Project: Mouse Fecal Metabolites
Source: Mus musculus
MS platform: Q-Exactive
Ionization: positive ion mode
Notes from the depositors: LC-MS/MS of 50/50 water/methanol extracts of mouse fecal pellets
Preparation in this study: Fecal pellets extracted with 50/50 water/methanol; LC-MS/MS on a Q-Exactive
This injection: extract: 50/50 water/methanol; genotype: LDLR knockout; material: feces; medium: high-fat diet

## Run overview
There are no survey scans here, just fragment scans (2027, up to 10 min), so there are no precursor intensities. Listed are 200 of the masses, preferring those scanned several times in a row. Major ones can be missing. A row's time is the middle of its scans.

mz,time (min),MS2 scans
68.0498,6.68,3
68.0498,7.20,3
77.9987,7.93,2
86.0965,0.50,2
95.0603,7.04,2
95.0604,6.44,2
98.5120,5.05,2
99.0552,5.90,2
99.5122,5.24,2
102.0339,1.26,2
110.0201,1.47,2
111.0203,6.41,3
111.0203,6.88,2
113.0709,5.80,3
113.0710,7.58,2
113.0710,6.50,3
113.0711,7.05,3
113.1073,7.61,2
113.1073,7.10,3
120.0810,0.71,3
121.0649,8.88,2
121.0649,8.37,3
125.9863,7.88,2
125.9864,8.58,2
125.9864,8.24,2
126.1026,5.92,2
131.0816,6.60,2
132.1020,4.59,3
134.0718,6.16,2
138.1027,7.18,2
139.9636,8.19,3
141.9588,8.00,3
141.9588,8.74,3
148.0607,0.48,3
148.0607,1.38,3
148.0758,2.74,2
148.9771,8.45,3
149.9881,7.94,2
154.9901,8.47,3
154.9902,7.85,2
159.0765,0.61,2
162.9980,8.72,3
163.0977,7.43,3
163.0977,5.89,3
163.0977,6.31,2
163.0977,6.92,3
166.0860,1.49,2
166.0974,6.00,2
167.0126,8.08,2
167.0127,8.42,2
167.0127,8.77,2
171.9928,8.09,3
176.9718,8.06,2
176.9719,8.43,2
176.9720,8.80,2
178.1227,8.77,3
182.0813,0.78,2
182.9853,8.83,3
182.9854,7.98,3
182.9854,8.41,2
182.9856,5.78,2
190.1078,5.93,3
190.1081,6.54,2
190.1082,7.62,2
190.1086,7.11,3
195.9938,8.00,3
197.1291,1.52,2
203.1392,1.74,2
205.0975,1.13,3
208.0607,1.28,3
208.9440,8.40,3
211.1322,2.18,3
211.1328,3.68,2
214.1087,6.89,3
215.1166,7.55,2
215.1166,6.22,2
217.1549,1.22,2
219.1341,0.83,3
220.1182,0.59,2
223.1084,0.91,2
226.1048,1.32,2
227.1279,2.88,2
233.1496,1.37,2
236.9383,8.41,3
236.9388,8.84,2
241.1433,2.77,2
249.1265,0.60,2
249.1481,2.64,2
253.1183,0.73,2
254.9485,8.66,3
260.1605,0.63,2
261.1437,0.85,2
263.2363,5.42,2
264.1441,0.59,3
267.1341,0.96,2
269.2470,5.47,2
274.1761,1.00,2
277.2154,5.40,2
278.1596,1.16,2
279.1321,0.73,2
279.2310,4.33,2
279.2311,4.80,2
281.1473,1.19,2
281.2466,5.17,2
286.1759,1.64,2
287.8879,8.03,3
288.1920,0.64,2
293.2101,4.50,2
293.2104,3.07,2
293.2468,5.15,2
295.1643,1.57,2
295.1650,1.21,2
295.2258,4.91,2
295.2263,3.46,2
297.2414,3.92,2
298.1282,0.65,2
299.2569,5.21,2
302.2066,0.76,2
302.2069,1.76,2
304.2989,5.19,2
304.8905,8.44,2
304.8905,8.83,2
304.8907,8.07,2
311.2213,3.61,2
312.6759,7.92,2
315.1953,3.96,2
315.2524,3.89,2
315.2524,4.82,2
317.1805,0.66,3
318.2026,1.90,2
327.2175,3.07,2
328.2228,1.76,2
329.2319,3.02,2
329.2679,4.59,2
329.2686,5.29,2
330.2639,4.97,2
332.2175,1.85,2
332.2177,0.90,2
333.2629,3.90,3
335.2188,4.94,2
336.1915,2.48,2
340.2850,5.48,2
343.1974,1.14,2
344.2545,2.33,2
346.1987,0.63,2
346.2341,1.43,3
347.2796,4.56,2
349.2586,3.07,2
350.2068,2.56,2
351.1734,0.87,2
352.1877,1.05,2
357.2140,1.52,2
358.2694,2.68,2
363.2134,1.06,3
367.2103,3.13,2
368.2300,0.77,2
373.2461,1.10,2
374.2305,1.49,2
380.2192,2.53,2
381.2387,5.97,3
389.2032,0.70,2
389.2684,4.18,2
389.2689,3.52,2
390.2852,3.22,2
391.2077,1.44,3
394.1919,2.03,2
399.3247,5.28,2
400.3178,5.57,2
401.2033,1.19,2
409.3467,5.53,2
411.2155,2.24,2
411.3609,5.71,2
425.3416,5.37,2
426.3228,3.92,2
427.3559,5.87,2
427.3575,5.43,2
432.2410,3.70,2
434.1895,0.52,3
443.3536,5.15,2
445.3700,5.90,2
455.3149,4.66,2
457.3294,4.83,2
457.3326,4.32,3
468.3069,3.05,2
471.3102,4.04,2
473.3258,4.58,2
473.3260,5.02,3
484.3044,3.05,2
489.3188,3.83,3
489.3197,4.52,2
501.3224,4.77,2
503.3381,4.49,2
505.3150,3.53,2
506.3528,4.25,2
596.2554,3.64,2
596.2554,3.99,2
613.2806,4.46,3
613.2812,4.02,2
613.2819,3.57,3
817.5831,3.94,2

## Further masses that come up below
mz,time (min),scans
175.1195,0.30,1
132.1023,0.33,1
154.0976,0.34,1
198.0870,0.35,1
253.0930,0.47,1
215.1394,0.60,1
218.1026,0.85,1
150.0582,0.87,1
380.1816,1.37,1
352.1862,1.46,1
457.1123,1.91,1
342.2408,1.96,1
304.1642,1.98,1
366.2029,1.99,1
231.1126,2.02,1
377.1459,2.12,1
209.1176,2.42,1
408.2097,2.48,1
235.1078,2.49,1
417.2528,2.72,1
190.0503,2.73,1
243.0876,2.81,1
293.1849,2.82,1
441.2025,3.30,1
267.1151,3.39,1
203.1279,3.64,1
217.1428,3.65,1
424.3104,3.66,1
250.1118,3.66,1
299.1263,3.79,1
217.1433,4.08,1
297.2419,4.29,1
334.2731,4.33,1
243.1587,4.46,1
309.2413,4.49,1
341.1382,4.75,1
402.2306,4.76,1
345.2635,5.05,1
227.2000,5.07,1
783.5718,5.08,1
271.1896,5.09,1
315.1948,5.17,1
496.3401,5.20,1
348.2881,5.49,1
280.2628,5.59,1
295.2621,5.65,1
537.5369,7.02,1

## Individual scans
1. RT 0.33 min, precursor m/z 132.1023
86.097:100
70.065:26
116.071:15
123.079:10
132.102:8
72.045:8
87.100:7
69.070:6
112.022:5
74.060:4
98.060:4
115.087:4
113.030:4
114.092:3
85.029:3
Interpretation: [M+H]+ of C6H13NO2; a weak lead is Leucine, CC(C)CC(N)C(=O)O or something close to it. (p = 0.65).
Annotated peaks: 132.102 = C6H14NO2+ precursor; 116.071 = C5H10NO2+ (loss of CH4); 98.060 = C5H8NO+; 86.097 = C5H12N+ (loss of CH2O2); 74.060 = C3H8NO+ (loss of C3H6O); 72.045 = C3H6NO+ (loss of C3H8O); 70.065 = C4H8N+ (loss of C2H6O2); 69.070 = C5H9+ (loss of CH5NO2)

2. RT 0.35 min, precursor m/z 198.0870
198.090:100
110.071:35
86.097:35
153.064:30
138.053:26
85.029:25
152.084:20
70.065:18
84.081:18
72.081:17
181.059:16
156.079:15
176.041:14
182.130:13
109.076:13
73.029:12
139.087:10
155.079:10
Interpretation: [M+H]+ of C8H11N3O3; a weak lead is N-Acetylhistidine, CC(=O)NC(Cc1cnc[nH]1)C(=O)O or something close to it.

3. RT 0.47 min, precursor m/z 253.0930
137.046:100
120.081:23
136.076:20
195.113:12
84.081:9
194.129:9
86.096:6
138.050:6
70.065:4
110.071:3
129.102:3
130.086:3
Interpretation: [M+H]+ of C10H12N4O4, probably Deoxyinosine, O=c1[nH]cnc2c1ncn2C1CC(O)C(CO)O1. (p = 0.73). Likely class: Purine nucleosides.
Annotated peaks: 137.046 = C5H5N4O+; 136.076 = C8H10NO+; 120.081 = C8H10N+; 84.081 = C5H10N+; 70.065 = C4H8N+
Chance of each structure for C10H12N4O4 [M+H]+: Deoxyinosine, O=c1[nH]cnc2c1ncn2C1CC(O)C(CO)O1, p=73%; not listed, p=27%

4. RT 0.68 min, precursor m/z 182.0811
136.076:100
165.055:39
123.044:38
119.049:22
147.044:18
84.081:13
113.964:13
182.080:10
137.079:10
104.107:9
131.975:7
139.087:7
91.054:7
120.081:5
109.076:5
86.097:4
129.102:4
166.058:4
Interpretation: Formula C9H11NO3, ion [M+H]+. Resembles Tyrosine (NC(Cc1ccc(O)cc1)C(=O)O) but not peak for peak; possibly an isomer.
Annotated peaks: 182.080 = C9H12NO3+ precursor; 165.055 = C9H9O3+ (loss of NH3); 147.044 = C9H7O2+ (loss of H2O + NH3); 136.076 = C8H10NO+ (loss of CH2O2); 123.044 = C7H7O2+ (loss of C2H5NO); 119.049 = C8H7O+ (loss of CH5NO2); 91.054 = C7H7+ (loss of C2H5NO3)

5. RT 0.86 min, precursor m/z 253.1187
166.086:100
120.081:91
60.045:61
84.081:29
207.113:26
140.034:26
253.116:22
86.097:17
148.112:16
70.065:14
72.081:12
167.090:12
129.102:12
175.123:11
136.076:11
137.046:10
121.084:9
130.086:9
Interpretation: C12H16N2O4, seen as [M+H]+. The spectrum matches Ser-phe, NC(CO)C(=O)NC(Cc1ccccc1)C(=O)O (MSI level 2).
Annotated peaks: 253.116 = C12H17N2O4+ precursor; 207.113 = C11H15N2O2+ (loss of CH2O2); 166.086 = C9H12NO2+ (loss of C3H5NO2); 136.076 = C8H10NO+; 130.086 = C6H12NO2+; 129.102 = C6H13N2O+; 120.081 = C8H10N+ phenylalanine immonium; 86.097 = C5H12N+; 84.081 = C5H10N+; 72.081 = C4H10N+; 70.065 = C4H8N+; 60.045 = C2H6NO+

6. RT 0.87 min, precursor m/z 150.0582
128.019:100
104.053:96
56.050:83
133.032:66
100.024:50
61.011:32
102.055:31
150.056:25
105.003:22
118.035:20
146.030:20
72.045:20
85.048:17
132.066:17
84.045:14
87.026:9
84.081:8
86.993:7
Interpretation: Methionine, CSCCC(N)C(=O)O; C5H11NO2S, [M+H]+. No standard was run. (p = 0.96). Likely class: Carboxylic acids and derivatives.
Annotated peaks: 133.032 = C5H9O2S+ (loss of NH3); 104.053 = C4H10NS+ (loss of CH2O2); 102.055 = C4H8NO2+ (loss of CH4S); 87.026 = C4H7S+ (loss of CH5NO2); 84.081 = C5H10N+ (loss of H2O2S); 84.045 = C4H6NO+; 72.045 = C3H6NO+ (loss of C2H6OS); 61.011 = C2H5S+ (loss of C3H7NO2); 56.050 = C3H6N+ (loss of C2H6O2S)
Chance of each structure for C5H11NO2S [M+H]+: Methionine, CSCCC(N)C(=O)O, p=96%; not listed, p=4%

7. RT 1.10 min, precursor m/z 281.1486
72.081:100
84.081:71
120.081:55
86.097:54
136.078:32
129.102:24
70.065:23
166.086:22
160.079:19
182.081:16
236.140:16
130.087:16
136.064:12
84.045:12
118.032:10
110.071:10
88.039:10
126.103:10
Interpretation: Likely Val-Tyr, CC(C)C(N)C(=O)NC(Cc1ccc(O)cc1)C(=O)O or a close isomer (C14H20N2O4, [M+H]+). (p = 0.78).
Annotated peaks: 182.081 = C9H12NO3+ (loss of C5H9NO); 166.086 = C9H12NO2+; 130.087 = C6H12NO2+; 129.102 = C6H13N2O+; 120.081 = C8H10N+; 88.039 = C3H6NO2+; 86.097 = C5H12N+; 84.081 = C5H10N+; 84.045 = C4H6NO+; 72.081 = C4H10N+; 70.065 = C4H8N+
Chance of each structure for C14H20N2O4 [M+H]+: Val-Tyr, CC(C)C(N)C(=O)NC(Cc1ccc(O)cc1)C(=O)O, p=42%; not listed, p=58%

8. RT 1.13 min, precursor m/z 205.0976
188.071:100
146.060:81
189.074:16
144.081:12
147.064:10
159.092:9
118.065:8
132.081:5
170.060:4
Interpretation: Level 2: Tryptophan | C11H12N2O2 | [M+H]+ | C(N)(Cc1c[nH]c2ccccc12)C(=O)O The isomer O=C(O)CNCc1c[nH]c2ccccc12 fits about as well.
Annotated peaks: 188.071 = C11H10NO2+ (loss of NH3); 170.060 = C11H8NO+ (loss of H2O + NH3); 159.092 = C10H11N2+ (loss of CH2O2); 146.060 = C9H8NO+ (loss of C2H5NO); 144.081 = C10H10N+ (loss of CH3NO2); 132.081 = C9H10N+ (loss of C2H3NO2); 118.065 = C8H8N+ (loss of C3H5NO2)

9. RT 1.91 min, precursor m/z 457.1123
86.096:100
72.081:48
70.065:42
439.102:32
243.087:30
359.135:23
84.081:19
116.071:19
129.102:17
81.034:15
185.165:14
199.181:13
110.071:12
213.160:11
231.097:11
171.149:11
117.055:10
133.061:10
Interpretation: [M+H]+ of C17H21N4O9P; best candidate, uncertain: flavin mononucleotide, Cc1cc2nc3c(O)nc(=O)nc-3n(CC(O)C(O)C(O)COP(=O)(O)O)c2cc1C. (p = 0.55).
Annotated peaks: 439.102 = C17H20N4O8P+ (loss of H2O); 359.135 = C17H19N4O5+ (loss of H3PO4); 231.097 = C9H15N2O5+; 133.061 = C4H9N2O3+; 129.102 = C6H13N2O+; 117.055 = C5H9O3+; 116.071 = C5H10NO2+; 110.071 = C5H8N3+; 86.096 = C5H12N+; 84.081 = C5H10N+; 81.034 = C5H5O+; 72.081 = C4H10N+; 70.065 = C4H8N+
Chance of each structure for C17H21N4O9P [M+H]+: flavin mononucleotide, Cc1cc2nc3c(O)nc(=O)nc-3n(CC(O)C(O)C(O)COP(=O)(O)O)c2cc1C, p=55%; Cc1cc2nc3c(=O)[nH]c(=O)nc-3n(CC(O)C(OP(=O)(O)O)C(O)CO)c2cc1C, p=11%; Cc1cc2nc3c(=O)[nH]c(=O)nc-3n(CC(O)C(O)C(CO)OP(=O)(O)O)c2cc1C, p=7%; Cc1ccc2c(nc3c(=O)[nH]c(=O)nc-3n2CC(O)C(O)C(O)COP(=O)(O)O)c1C, p=6%; Cc1cc2nc3c(=O)n(P(=O)(O)O)c(=O)nc-3n(CC(O)C(O)C(O)CO)c2cc1C, p=5%; not listed, p=16%

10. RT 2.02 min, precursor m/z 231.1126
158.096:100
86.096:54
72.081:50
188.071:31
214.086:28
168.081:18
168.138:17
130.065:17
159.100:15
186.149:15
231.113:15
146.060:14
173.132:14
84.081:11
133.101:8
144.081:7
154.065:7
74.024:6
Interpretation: [M+H]+ of C13H14N2O2; best candidate, uncertain: Tetrahydroharman-3-carboxylic acid, CC1NC(C(=O)O)Cc2c1[nH]c1ccccc21. (p = 0.61).
Annotated peaks: 231.113 = C13H15N2O2+ precursor; 214.086 = C13H12NO2+ (loss of NH3); 188.071 = C11H10NO2+ (loss of C2H5N); 168.081 = C12H10N+ (loss of CH5NO2); 158.096 = C11H12N+ (loss of C2H3NO2); 154.065 = C11H8N+ (loss of C2H7NO2); 146.060 = C9H8NO+ (loss of C4H7NO); 144.081 = C10H10N+ (loss of C3H5NO2); 133.101 = C10H13+ (loss of C3H2N2O2); 130.065 = C9H8N+; 84.081 = C5H10N+; 74.024 = C2H4NO2+; 72.081 = C4H10N+
Chance of each structure for C13H14N2O2 [M+H]+: Tetrahydroharman-3-carboxylic acid, CC1NC(C(=O)O)Cc2c1[nH]c1ccccc21, p=61%; CC1c2c([nH]c3ccccc23)CNC1C(=O)O, p=3%; not listed, p=36%

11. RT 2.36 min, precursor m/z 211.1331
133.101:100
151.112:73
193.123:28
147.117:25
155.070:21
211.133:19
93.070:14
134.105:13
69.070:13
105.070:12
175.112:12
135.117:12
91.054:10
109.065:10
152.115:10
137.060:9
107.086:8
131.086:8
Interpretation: Putatively Jasmonic acid (C12H18O3, [M+H]+): CCC=CCC1C(=O)CCC1CC(=O)O.
Annotated peaks: 211.133 = C12H19O3+ precursor; 193.123 = C12H17O2+ (loss of H2O); 175.112 = C12H15O+ (loss of 2 H2O); 155.070 = C8H11O3+ (loss of C4H8); 151.112 = C10H15O+ (loss of C2H4O2); 147.117 = C11H15+ (loss of CH2O2 + H2O); 137.060 = C8H9O2+ (loss of C4H10O); 133.101 = C10H13+ (loss of C2H6O3); 131.086 = C10H11+; 109.065 = C7H9O+; 107.086 = C8H11+; 105.070 = C8H9+; 93.070 = C7H9+; 91.054 = C7H7+; 69.070 = C5H9+

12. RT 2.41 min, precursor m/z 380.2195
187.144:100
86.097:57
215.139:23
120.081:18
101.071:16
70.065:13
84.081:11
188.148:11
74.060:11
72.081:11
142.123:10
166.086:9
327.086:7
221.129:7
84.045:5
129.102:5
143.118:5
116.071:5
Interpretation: [M+H]+ of C19H29N3O5; a weak lead is Thr-Ile-Phe, CCC(C)C(NC(=O)C(N)C(C)O)C(=O)NC(Cc1ccccc1)C(=O)O or something close to it. (p = 0.52). Likely class: Polypeptides.
Annotated peaks: 221.129 = C12H17N2O2+; 215.139 = C10H19N2O3+; 187.144 = C9H19N2O2+; 166.086 = C9H12NO2+; 143.118 = C7H15N2O+; 142.123 = C8H16NO+; 129.102 = C6H13N2O+; 120.081 = C8H10N+; 116.071 = C5H10NO2+; 101.071 = C4H9N2O+; 86.097 = C5H12N+; 84.081 = C5H10N+; 84.045 = C4H6NO+; 74.060 = C3H8NO+; 72.081 = C4H10N+; 70.065 = C4H8N+

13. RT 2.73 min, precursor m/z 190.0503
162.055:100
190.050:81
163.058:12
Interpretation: [M+H]+ of C10H7NO3, probably Kynurenic acid, O=C(O)c1cc(=O)c2ccccc2[nH]1. (p = 0.79).
Annotated peaks: 190.050 = C10H8NO3+ precursor; 162.055 = C9H8NO2+ (loss of CO)
Chance of each structure for C10H7NO3 [M+H]+: Kynurenic acid, O=C(O)c1cc(=O)c2ccccc2[nH]1, p=79%; 8-hydroxy-2-quinolinecarboxylic acid, O=C(O)c1ccc2cccc(O)c2n1, p=5%; not listed, p=16%

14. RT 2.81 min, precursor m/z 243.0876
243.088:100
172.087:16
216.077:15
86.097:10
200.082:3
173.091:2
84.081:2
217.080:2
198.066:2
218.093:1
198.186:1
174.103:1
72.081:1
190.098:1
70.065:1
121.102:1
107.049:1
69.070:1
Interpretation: [M+H]+ of C12H10N4O2; best candidate, uncertain: lumichrome, Cc1cc2nc3[nH]c(=O)[nH]c(=O)c3nc2cc1C. (p = 0.58). Likely class: Pteridines and derivatives.
Annotated peaks: 243.088 = C12H11N4O2+ precursor; 216.077 = C11H10N3O2+ (loss of HCN); 200.082 = C11H10N3O+ (loss of HNCO); 198.066 = C11H8N3O+ (loss of CH3NO); 172.087 = C10H10N3+ (loss of C2HNO2); 107.049 = C7H7O+
Chance of each structure for C12H10N4O2 [M+H]+: lumichrome, Cc1cc2nc3[nH]c(=O)[nH]c(=O)c3nc2cc1C, p=58%; 1,8-dimethylbenzo[g]pteridine-2,4-dione, Cc1ccc2nc3c(=O)[nH]c(=O)n(C)c3nc2c1, p=4%; not listed, p=38%

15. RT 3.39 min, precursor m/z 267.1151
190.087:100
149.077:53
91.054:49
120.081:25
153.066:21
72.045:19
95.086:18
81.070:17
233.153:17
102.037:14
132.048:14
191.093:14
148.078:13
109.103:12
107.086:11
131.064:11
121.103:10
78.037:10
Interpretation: [M+H]+ of C13H18N2O2S, probably 3-[(2-phenylacetyl)amino]-N-(2-sulfanylethyl)propanamide, O=C(CCNC(=O)Cc1ccccc1)NCCS. (p = 0.74).
Annotated peaks: 190.087 = C11H12NO2+ (loss of C2H7NS); 153.066 = C7H9N2O2+; 148.078 = C6H14NOS+; 132.048 = C5H10NOS+; 131.064 = C5H11N2S+; 120.081 = C8H10N+; 109.103 = C8H13+; 107.086 = C8H11+; 102.037 = C4H8NS+; 95.086 = C7H11+; 91.054 = C7H7+ benzyl/tropylium; 81.070 = C6H9+; 78.037 = C2H8NS+; 72.045 = C3H6NO+
Chance of each structure for C13H18N2O2S [M+H]+: 3-[(2-phenylacetyl)amino]-N-(2-sulfanylethyl)propanamide, O=C(CCNC(=O)Cc1ccccc1)NCCS, p=74%; not listed, p=26%

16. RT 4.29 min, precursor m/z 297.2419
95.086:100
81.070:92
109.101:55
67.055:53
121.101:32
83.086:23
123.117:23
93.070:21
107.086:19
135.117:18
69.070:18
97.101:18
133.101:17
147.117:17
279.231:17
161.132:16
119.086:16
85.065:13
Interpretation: A weak lead: FA 18:1;O2, C18H34O4, [M+H-H2O]+. (p = 0.55).
Annotated peaks: 279.231 = C18H31O2+ (loss of H2O); 161.132 = C12H17+; 147.117 = C11H15+; 135.117 = C10H15+; 133.101 = C10H13+; 123.117 = C9H15+; 119.086 = C9H11+; 109.101 = C8H13+; 107.086 = C8H11+; 97.101 = C7H13+; 95.086 = C7H11+; 93.070 = C7H9+; 85.065 = C5H9O+; 83.086 = C6H11+; 81.070 = C6H9+; 69.070 = C5H9+; 67.055 = C5H7+

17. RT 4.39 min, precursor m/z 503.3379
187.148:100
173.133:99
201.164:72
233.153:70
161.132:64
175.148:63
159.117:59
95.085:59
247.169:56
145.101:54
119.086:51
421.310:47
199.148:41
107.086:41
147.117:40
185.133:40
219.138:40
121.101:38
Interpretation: Tentative: ilexgeninA (C30H46O6, [M+H]+), CC1CCC2(C(=O)O)CCC3(C)C(=CCC4C5(C)CCC(O)C(C)(C(=O)O)C5CCC43C)C2C1(C)O, or a close isomer.
Annotated peaks: 421.310 = C29H41O2+; 247.169 = C16H23O2+; 219.138 = C14H19O2+; 201.164 = C15H21+; 199.148 = C15H19+; 187.148 = C14H19+; 185.133 = C14H17+; 175.148 = C13H19+; 173.133 = C13H17+; 161.132 = C12H17+; 159.117 = C12H15+; 147.117 = C11H15+; 145.101 = C11H13+; 119.086 = C9H11+; 107.086 = C8H11+; 95.085 = C7H11+

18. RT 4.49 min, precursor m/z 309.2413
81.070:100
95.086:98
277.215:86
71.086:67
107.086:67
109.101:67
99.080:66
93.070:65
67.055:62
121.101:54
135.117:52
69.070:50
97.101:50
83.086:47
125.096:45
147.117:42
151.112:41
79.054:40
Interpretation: A weak lead: FA 18:3;O methyl ester, C19H32O3, [M+H]+. (p = 0.62).
Annotated peaks: 277.215 = C18H29O2+ (loss of CH4O); 151.112 = C10H15O+; 147.117 = C11H15+; 135.117 = C10H15+; 125.096 = C8H13O+; 109.101 = C8H13+; 107.086 = C8H11+; 99.080 = C6H11O+; 97.101 = C7H13+; 95.086 = C7H11+; 93.070 = C7H9+; 83.086 = C6H11+; 81.070 = C6H9+; 79.054 = C6H7+; 71.086 = C5H11+; 69.070 = C5H9+; 67.055 = C5H7+

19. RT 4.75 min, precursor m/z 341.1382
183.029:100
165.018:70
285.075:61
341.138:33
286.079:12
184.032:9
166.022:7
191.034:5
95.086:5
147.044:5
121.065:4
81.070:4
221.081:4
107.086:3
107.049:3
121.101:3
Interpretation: Formula C20H20O5, ion [M+H]+. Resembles 8-Prenylnaringenin (CC(C)=CCc1c(O)cc(O)c2c1OC(c1ccc(O)cc1)CC2=O) but not peak for peak; possibly an isomer. The spectrum does not separate it from 6-Prenylnaringenin (CC(C)=CCc1c(O)cc2c(c1O)C(=O)CC(c1ccc(O)cc1)O2).
Annotated peaks: 341.138 = C20H21O5+ precursor; 285.075 = C16H13O5+ (loss of C4H8); 221.081 = C12H13O4+; 191.034 = C10H7O4+; 183.029 = C8H7O5+; 165.018 = C8H5O4+; 147.044 = C9H7O2+; 121.065 = C8H9O+; 107.049 = C7H7O+

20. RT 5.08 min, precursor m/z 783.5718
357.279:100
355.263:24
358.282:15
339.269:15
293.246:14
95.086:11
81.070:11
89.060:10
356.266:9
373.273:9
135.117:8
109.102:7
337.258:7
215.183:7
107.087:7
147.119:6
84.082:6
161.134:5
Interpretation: [M+H]+ of C48H78O8; a weak lead is CC(CCC(=O)O)C1CCC2C3C(O)CC4CC(OC(=O)CCC(C)C5CCC6C7C(O)CC8CC(O)CCC8(C)C7CC(O)C56C)CCC4(C)C3CCC12C or something close to it. (p = 0.51).
Annotated peaks: 373.273 = C24H37O3+; 357.279 = C24H37O2+; 355.263 = C24H35O2+; 339.269 = C24H35O+; 337.258 = C17H37O6+; 293.246 = C19H33O2+; 135.117 = C10H15+; 109.102 = C8H13+; 107.087 = C8H11+; 95.086 = C7H11+; 81.070 = C6H9+
Chance of each structure for C48H78O8 [M+H]+: CC(CCC(=O)O)C1CCC2C3C(O)CC4CC(OC(=O)CCC(C)C5CCC6C7C(O)CC8CC(O)CCC8(C)C7CC(O)C56C)CCC4(C)C3CCC12C, p=38%; CC(CCC(=O)OC1CCC2(C)C(C1)CC(O)C1C2CC(O)C2(C)C(C(C)CCC(=O)O)CCC12)C1CCC2C3CCC4CC(O)CCC4(C)C3CC(O)C12C, p=10%; CC(CCC(=O)OC1CCC2(C)C(C1)CC(O)C1C2CC(O)C2(C)C(C(C)CCC(=O)O)CCC12)C1CCC2C3C(O)CC4CC(O)CCC4(C)C3CCC12C, p=7%; not listed, p=45%

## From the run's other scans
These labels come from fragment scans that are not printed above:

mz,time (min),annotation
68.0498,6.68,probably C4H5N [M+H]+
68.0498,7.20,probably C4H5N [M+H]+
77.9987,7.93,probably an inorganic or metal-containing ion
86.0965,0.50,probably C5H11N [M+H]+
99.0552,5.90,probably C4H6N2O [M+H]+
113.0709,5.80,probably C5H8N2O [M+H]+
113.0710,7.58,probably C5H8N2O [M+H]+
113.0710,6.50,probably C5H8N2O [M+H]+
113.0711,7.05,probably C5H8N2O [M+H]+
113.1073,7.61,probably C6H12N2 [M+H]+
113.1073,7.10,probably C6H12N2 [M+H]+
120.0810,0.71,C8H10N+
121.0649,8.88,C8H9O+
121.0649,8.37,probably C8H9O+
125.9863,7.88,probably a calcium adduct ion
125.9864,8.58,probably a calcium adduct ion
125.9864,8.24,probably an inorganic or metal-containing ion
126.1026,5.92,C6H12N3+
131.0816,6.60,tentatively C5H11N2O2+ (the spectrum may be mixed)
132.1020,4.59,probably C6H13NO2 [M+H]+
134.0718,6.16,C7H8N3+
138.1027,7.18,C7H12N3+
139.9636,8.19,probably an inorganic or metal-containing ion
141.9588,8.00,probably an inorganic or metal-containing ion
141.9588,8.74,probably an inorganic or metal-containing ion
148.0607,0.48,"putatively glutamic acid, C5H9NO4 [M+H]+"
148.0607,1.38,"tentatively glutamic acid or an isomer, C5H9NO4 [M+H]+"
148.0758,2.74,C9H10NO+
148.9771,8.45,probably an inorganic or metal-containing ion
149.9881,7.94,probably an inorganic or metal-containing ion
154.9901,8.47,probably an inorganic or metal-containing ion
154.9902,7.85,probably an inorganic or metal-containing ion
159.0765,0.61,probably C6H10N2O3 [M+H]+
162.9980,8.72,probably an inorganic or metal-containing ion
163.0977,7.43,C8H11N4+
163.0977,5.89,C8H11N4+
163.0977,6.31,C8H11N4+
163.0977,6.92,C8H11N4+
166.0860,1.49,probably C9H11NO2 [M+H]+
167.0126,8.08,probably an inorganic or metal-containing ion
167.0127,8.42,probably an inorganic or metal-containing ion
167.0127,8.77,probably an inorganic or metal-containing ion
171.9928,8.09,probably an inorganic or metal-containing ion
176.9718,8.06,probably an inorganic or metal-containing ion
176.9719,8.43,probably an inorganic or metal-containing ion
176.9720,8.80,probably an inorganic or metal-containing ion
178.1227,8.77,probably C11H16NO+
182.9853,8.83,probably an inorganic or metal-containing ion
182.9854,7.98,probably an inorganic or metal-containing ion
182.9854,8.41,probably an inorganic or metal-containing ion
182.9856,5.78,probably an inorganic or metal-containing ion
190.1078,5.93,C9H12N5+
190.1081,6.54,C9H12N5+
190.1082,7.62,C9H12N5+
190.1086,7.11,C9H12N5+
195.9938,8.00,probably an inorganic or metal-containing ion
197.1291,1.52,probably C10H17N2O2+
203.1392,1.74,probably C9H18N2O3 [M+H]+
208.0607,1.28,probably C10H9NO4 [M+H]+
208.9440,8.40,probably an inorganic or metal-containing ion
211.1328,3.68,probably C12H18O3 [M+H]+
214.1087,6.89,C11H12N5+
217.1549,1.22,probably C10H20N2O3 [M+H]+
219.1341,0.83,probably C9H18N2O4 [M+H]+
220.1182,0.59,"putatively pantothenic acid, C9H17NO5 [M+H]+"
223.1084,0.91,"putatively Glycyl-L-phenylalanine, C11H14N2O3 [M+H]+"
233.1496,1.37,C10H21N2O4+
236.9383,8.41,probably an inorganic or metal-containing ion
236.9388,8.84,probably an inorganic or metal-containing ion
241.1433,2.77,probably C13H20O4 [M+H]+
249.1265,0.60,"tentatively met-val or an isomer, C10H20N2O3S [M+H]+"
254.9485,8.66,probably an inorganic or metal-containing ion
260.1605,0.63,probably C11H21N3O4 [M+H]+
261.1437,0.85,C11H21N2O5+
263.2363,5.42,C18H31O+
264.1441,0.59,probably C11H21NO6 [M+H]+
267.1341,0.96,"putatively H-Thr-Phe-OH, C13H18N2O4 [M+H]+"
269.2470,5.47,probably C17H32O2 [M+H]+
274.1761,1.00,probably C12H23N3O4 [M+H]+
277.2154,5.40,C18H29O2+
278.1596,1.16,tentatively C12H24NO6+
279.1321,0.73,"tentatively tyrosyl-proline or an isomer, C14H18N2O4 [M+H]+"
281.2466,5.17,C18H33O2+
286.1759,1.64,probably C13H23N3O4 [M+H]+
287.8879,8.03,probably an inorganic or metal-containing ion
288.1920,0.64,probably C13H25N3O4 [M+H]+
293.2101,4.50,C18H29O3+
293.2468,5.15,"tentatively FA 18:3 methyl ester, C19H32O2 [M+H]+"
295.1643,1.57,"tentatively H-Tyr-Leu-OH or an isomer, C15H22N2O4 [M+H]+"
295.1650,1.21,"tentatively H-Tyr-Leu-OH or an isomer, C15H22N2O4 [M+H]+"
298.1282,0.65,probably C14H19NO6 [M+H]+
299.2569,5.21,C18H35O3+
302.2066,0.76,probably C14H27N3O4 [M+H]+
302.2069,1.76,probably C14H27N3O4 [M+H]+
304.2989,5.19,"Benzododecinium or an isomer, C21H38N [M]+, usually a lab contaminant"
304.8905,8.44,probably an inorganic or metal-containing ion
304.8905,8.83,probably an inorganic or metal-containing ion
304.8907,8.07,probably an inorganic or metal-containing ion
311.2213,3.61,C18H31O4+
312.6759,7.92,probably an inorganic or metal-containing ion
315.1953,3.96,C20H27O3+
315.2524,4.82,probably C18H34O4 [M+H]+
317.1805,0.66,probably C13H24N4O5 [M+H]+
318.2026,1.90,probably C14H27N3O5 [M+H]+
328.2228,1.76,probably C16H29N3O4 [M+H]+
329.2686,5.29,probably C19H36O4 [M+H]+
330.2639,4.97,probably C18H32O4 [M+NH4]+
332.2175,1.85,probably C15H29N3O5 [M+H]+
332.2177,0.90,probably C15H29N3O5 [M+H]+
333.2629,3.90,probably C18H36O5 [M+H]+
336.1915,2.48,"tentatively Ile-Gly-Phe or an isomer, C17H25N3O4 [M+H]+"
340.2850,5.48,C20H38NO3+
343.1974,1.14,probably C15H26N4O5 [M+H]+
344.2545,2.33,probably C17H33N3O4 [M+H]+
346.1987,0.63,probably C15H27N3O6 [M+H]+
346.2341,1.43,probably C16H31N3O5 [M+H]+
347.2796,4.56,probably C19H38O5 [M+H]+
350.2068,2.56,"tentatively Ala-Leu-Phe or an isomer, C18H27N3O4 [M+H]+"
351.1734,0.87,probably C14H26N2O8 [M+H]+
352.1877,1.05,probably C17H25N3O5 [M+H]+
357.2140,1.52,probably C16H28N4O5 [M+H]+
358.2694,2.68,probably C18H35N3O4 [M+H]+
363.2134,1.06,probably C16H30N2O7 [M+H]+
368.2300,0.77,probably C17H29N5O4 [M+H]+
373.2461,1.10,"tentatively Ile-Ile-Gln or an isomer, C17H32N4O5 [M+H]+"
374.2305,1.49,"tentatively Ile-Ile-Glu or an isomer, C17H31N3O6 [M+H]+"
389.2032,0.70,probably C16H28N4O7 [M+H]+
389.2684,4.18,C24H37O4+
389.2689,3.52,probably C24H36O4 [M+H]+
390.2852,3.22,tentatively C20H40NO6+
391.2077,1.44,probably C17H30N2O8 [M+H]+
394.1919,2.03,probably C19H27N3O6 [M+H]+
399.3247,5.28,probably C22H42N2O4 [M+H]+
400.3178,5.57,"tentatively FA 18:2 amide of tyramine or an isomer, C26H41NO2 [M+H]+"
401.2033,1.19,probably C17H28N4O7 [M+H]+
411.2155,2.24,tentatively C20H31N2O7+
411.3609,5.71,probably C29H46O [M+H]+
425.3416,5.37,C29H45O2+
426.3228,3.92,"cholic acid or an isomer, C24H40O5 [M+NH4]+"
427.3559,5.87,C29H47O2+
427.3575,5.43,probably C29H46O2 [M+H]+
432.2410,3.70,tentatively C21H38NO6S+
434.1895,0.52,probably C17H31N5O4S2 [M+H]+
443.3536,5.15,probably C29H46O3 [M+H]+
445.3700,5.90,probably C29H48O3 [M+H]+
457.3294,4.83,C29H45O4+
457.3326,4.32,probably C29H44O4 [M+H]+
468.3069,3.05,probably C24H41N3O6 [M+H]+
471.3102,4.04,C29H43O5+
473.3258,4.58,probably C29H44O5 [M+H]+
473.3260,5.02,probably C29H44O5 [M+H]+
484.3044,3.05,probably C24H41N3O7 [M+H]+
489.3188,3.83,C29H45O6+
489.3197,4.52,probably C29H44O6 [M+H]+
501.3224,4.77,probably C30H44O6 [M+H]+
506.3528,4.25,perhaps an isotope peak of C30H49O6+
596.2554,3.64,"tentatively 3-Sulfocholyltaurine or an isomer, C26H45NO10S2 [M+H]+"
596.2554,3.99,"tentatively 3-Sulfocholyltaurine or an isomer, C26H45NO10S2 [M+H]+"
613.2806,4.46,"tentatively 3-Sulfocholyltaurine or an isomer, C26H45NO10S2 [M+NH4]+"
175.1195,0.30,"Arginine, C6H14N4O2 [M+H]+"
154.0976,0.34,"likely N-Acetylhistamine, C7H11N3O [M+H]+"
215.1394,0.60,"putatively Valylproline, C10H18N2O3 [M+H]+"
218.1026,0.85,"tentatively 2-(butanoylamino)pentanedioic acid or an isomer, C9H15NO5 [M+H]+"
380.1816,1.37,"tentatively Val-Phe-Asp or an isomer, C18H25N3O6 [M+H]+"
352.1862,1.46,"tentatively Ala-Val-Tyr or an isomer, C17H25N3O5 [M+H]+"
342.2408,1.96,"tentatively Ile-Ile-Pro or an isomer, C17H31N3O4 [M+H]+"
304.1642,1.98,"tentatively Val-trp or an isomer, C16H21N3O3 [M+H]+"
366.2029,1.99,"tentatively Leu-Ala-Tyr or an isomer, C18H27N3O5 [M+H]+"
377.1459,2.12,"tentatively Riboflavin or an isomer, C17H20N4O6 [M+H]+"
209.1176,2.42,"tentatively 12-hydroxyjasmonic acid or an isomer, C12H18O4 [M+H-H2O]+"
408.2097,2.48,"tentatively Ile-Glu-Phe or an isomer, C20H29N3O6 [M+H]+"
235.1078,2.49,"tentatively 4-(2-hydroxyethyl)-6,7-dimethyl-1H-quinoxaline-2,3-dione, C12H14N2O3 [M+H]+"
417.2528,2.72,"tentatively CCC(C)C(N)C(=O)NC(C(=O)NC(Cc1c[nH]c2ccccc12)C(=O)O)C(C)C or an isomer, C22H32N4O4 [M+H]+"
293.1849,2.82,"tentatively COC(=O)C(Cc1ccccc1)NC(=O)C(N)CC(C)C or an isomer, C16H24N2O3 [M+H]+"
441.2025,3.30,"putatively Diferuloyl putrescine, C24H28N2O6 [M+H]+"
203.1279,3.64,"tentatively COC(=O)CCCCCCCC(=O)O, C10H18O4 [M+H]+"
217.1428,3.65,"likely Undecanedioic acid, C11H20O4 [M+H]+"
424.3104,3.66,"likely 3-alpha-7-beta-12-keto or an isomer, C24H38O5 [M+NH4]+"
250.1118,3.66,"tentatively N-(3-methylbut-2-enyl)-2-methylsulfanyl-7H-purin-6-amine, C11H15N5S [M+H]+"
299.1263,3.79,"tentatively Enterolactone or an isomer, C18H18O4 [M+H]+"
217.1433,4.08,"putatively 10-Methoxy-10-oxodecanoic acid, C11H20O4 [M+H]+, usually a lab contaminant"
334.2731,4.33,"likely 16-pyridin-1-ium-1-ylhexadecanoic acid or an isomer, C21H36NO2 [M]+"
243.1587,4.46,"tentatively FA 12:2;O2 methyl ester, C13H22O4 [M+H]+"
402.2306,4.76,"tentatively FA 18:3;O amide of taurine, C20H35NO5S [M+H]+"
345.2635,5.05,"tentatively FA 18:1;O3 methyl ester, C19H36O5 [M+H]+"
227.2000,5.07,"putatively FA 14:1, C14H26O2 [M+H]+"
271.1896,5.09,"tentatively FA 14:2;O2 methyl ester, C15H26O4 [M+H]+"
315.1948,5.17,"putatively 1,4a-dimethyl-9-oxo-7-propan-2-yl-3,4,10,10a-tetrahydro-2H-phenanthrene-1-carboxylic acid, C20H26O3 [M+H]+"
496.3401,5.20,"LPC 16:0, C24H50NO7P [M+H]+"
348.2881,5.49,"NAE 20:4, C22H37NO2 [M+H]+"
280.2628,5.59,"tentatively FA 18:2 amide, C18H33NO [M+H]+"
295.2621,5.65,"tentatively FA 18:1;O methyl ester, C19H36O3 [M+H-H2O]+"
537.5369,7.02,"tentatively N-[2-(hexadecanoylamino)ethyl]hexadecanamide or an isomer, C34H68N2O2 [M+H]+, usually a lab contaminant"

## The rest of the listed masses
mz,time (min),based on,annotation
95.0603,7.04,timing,probably [M+H-H2O]+ of the molecule that gives 113.0711 (C5H8N2O)
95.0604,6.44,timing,probably [M+H-H2O]+ of the molecule that gives 113.0710 (C5H8N2O)
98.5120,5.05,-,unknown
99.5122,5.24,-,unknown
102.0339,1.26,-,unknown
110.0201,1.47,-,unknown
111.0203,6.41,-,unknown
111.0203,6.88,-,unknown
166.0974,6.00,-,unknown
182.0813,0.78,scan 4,"tentatively Tyrosine or an isomer, C9H11NO3 [M+H]+"
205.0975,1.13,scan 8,"putatively Tryptophan or an isomer, C11H12N2O2 [M+H]+"
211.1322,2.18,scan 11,"putatively Jasmonic acid, C12H18O3 [M+H]+"
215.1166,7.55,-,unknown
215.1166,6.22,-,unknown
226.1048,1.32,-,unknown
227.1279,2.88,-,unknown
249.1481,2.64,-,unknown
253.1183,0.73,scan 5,"putatively Ser-phe, C12H16N2O4 [M+H]+"
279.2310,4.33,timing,probably [M+H-2H2O]+ of the molecule that gives 297.2419 (tentatively FA 18:1;O2)
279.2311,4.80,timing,probably [M+H-2H2O]+ of the molecule that gives 315.2524 (C18H34O4)
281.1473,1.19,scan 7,"likely Val-Tyr or an isomer, C14H20N2O4 [M+H]+"
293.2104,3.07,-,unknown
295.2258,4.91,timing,probably [M+H-H2O]+ of the molecule that gives 330.2639 (C18H32O4)
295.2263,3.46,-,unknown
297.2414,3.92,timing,probably [M+H-2H2O]+ of the molecule that gives 333.2629 (C18H36O5)
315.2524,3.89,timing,probably [M+H-H2O]+ of the molecule that gives 333.2629 (C18H36O5)
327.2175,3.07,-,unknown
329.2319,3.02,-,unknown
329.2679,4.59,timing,probably [M+H-H2O]+ of the molecule that gives 347.2796 (C19H38O5)
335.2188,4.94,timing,probably [M+Na]+ of the molecule that gives 330.2639 (C18H32O4)
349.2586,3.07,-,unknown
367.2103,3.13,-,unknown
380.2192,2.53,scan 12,"tentatively Thr-Ile-Phe or an isomer, C19H29N3O5 [M+H]+"
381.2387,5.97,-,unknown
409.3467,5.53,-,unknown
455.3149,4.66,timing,probably [M+H-H2O]+ of the molecule that gives 473.3258 (C29H44O5)
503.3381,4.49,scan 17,"tentatively ilexgeninA or an isomer, C30H46O6 [M+H]+"
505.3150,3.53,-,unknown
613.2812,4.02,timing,probably [M+NH4]+ of the molecule that gives 596.2554 (tentatively 3-Sulfocholyltaurine or an isomer)
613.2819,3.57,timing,probably [M+NH4]+ of the molecule that gives 596.2554 (tentatively 3-Sulfocholyltaurine or an isomer)
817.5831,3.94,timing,probably [2M+H]+ of the molecule that gives 426.3228 (cholic acid or an isomer)
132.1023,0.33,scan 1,"tentatively Leucine or an isomer, C6H13NO2 [M+H]+"
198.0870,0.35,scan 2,"tentatively N-Acetylhistidine or an isomer, C8H11N3O3 [M+H]+"
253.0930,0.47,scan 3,"likely Deoxyinosine, C10H12N4O4 [M+H]+"
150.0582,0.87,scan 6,"Methionine, C5H11NO2S [M+H]+"
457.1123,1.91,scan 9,"tentatively flavin mononucleotide, C17H21N4O9P [M+H]+"
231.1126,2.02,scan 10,"tentatively Tetrahydroharman-3-carboxylic acid, C13H14N2O2 [M+H]+"
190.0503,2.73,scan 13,"likely Kynurenic acid, C10H7NO3 [M+H]+"
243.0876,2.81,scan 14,"tentatively lumichrome, C12H10N4O2 [M+H]+"
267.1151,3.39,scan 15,"likely 3-[(2-phenylacetyl)amino]-N-(2-sulfanylethyl)propanamide, C13H18N2O2S [M+H]+"
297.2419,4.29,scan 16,"tentatively FA 18:1;O2, C18H34O4 [M+H-H2O]+"
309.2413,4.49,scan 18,"tentatively FA 18:3;O methyl ester, C19H32O3 [M+H]+"
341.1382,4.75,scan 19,"tentatively 8-Prenylnaringenin or an isomer, C20H20O5 [M+H]+"
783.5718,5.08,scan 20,"tentatively CC(CCC(=O)O)C1CCC2C3C(O)CC4CC(OC(=O)CCC(C)C5CCC6C7C(O)CC8CC(O)CCC8(C)C7CC(O)C56C)CCC4(C)C3CCC12C or an isomer, C48H78O8 [M+H]+"

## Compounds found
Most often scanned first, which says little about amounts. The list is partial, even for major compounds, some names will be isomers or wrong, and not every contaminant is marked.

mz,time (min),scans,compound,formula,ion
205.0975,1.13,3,putatively Tryptophan or an isomer,C11H12N2O2,[M+H]+
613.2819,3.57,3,tentatively 3-Sulfocholyltaurine or an isomer,C26H45NO10S2,probably [M+NH4]+
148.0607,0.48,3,putatively glutamic acid,C5H9NO4,[M+H]+
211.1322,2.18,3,putatively Jasmonic acid,C12H18O3,[M+H]+
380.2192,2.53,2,tentatively Thr-Ile-Phe or an isomer,C19H29N3O5,[M+H]+
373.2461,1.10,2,tentatively Ile-Ile-Gln or an isomer,C17H32N4O5,[M+H]+
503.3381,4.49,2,tentatively ilexgeninA or an isomer,C30H46O6,[M+H]+
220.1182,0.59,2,putatively pantothenic acid,C9H17NO5,[M+H]+
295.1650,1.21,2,tentatively H-Tyr-Leu-OH or an isomer,C15H22N2O4,[M+H]+
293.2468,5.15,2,tentatively FA 18:3 methyl ester,C19H32O2,[M+H]+
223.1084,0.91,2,putatively Glycyl-L-phenylalanine,C11H14N2O3,[M+H]+
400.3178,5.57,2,tentatively FA 18:2 amide of tyramine or an isomer,C26H41NO2,[M+H]+
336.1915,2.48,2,tentatively Ile-Gly-Phe or an isomer,C17H25N3O4,[M+H]+
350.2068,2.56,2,tentatively Ala-Leu-Phe or an isomer,C18H27N3O4,[M+H]+
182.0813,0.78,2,tentatively Tyrosine or an isomer,C9H11NO3,[M+H]+
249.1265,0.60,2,tentatively met-val or an isomer,C10H20N2O3S,[M+H]+
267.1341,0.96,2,putatively H-Thr-Phe-OH,C13H18N2O4,[M+H]+
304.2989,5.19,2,"Benzododecinium or an isomer, usually a lab contaminant",C21H38N,[M]+
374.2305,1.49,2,tentatively Ile-Ile-Glu or an isomer,C17H31N3O6,[M+H]+
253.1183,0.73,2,putatively Ser-phe,C12H16N2O4,[M+H]+
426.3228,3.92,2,cholic acid or an isomer,C24H40O5,[M+NH4]+
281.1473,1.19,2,likely Val-Tyr or an isomer,C14H20N2O4,[M+H]+
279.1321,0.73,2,tentatively tyrosyl-proline or an isomer,C14H18N2O4,[M+H]+
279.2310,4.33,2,tentatively FA 18:1;O2,C18H34O4,probably [M+H-2H2O]+
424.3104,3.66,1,likely 3-alpha-7-beta-12-keto or an isomer,C24H38O5,[M+NH4]+
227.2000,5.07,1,putatively FA 14:1,C14H26O2,[M+H]+
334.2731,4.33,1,likely 16-pyridin-1-ium-1-ylhexadecanoic acid or an isomer,C21H36NO2,[M]+
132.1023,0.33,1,tentatively Leucine or an isomer,C6H13NO2,[M+H]+
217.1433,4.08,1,"putatively 10-Methoxy-10-oxodecanoic acid, usually a lab contaminant",C11H20O4,[M+H]+
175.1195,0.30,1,Arginine,C6H14N4O2,[M+H]+
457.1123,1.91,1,tentatively flavin mononucleotide,C17H21N4O9P,[M+H]+
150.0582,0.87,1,Methionine,C5H11NO2S,[M+H]+
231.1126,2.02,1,tentatively Tetrahydroharman-3-carboxylic acid,C13H14N2O2,[M+H]+
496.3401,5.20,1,LPC 16:0,C24H50NO7P,[M+H]+
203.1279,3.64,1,tentatively COC(=O)CCCCCCCC(=O)O,C10H18O4,[M+H]+
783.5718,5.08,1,tentatively CC(CCC(=O)O)C1CCC2C3C(O)CC4CC(OC(=O)CCC(C)C5CCC6C7C(O)CC8CC(O)CCC8(C)C7CC(O)C56C)CCC4(C)C3CCC12C or an isomer,C48H78O8,[M+H]+
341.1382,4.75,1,tentatively 8-Prenylnaringenin or an isomer,C20H20O5,[M+H]+
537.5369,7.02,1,"tentatively N-[2-(hexadecanoylamino)ethyl]hexadecanamide or an isomer, usually a lab contaminant",C34H68N2O2,[M+H]+
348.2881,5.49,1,NAE 20:4,C22H37NO2,[M+H]+
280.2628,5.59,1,tentatively FA 18:2 amide,C18H33NO,[M+H]+
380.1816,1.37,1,tentatively Val-Phe-Asp or an isomer,C18H25N3O6,[M+H]+
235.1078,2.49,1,"tentatively 4-(2-hydroxyethyl)-6,7-dimethyl-1H-quinoxaline-2,3-dione",C12H14N2O3,[M+H]+
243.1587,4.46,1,tentatively FA 12:2;O2 methyl ester,C13H22O4,[M+H]+
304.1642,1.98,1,tentatively Val-trp or an isomer,C16H21N3O3,[M+H]+
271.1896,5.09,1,tentatively FA 14:2;O2 methyl ester,C15H26O4,[M+H]+
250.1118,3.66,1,tentatively N-(3-methylbut-2-enyl)-2-methylsulfanyl-7H-purin-6-amine,C11H15N5S,[M+H]+
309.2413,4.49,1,tentatively FA 18:3;O methyl ester,C19H32O3,[M+H]+
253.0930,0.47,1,likely Deoxyinosine,C10H12N4O4,[M+H]+
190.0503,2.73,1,likely Kynurenic acid,C10H7NO3,[M+H]+
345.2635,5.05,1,tentatively FA 18:1;O3 methyl ester,C19H36O5,[M+H]+
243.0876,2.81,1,tentatively lumichrome,C12H10N4O2,[M+H]+
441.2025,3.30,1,putatively Diferuloyl putrescine,C24H28N2O6,[M+H]+
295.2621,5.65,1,tentatively FA 18:1;O methyl ester,C19H36O3,[M+H-H2O]+
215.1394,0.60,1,putatively Valylproline,C10H18N2O3,[M+H]+
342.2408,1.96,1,tentatively Ile-Ile-Pro or an isomer,C17H31N3O4,[M+H]+
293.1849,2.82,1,tentatively COC(=O)C(Cc1ccccc1)NC(=O)C(N)CC(C)C or an isomer,C16H24N2O3,[M+H]+
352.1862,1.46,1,tentatively Ala-Val-Tyr or an isomer,C17H25N3O5,[M+H]+
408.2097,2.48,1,tentatively Ile-Glu-Phe or an isomer,C20H29N3O6,[M+H]+
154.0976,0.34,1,likely N-Acetylhistamine,C7H11N3O,[M+H]+
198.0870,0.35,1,tentatively N-Acetylhistidine or an isomer,C8H11N3O3,[M+H]+
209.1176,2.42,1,tentatively 12-hydroxyjasmonic acid or an isomer,C12H18O4,[M+H-H2O]+
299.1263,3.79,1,tentatively Enterolactone or an isomer,C18H18O4,[M+H]+
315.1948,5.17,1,"putatively 1,4a-dimethyl-9-oxo-7-propan-2-yl-3,4,10,10a-tetrahydro-2H-phenanthrene-1-carboxylic acid",C20H26O3,[M+H]+
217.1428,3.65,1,likely Undecanedioic acid,C11H20O4,[M+H]+
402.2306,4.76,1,tentatively FA 18:3;O amide of taurine,C20H35NO5S,[M+H]+
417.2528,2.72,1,tentatively CCC(C)C(N)C(=O)NC(C(=O)NC(Cc1c[nH]c2ccccc12)C(=O)O)C(C)C or an isomer,C22H32N4O4,[M+H]+
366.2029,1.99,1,tentatively Leu-Ala-Tyr or an isomer,C18H27N3O5,[M+H]+
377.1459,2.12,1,tentatively Riboflavin or an isomer,C17H20N4O6,[M+H]+
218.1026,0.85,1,tentatively 2-(butanoylamino)pentanedioic acid or an isomer,C9H15NO5,[M+H]+
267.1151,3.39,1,likely 3-[(2-phenylacetyl)amino]-N-(2-sulfanylethyl)propanamide,C13H18N2O2S,[M+H]+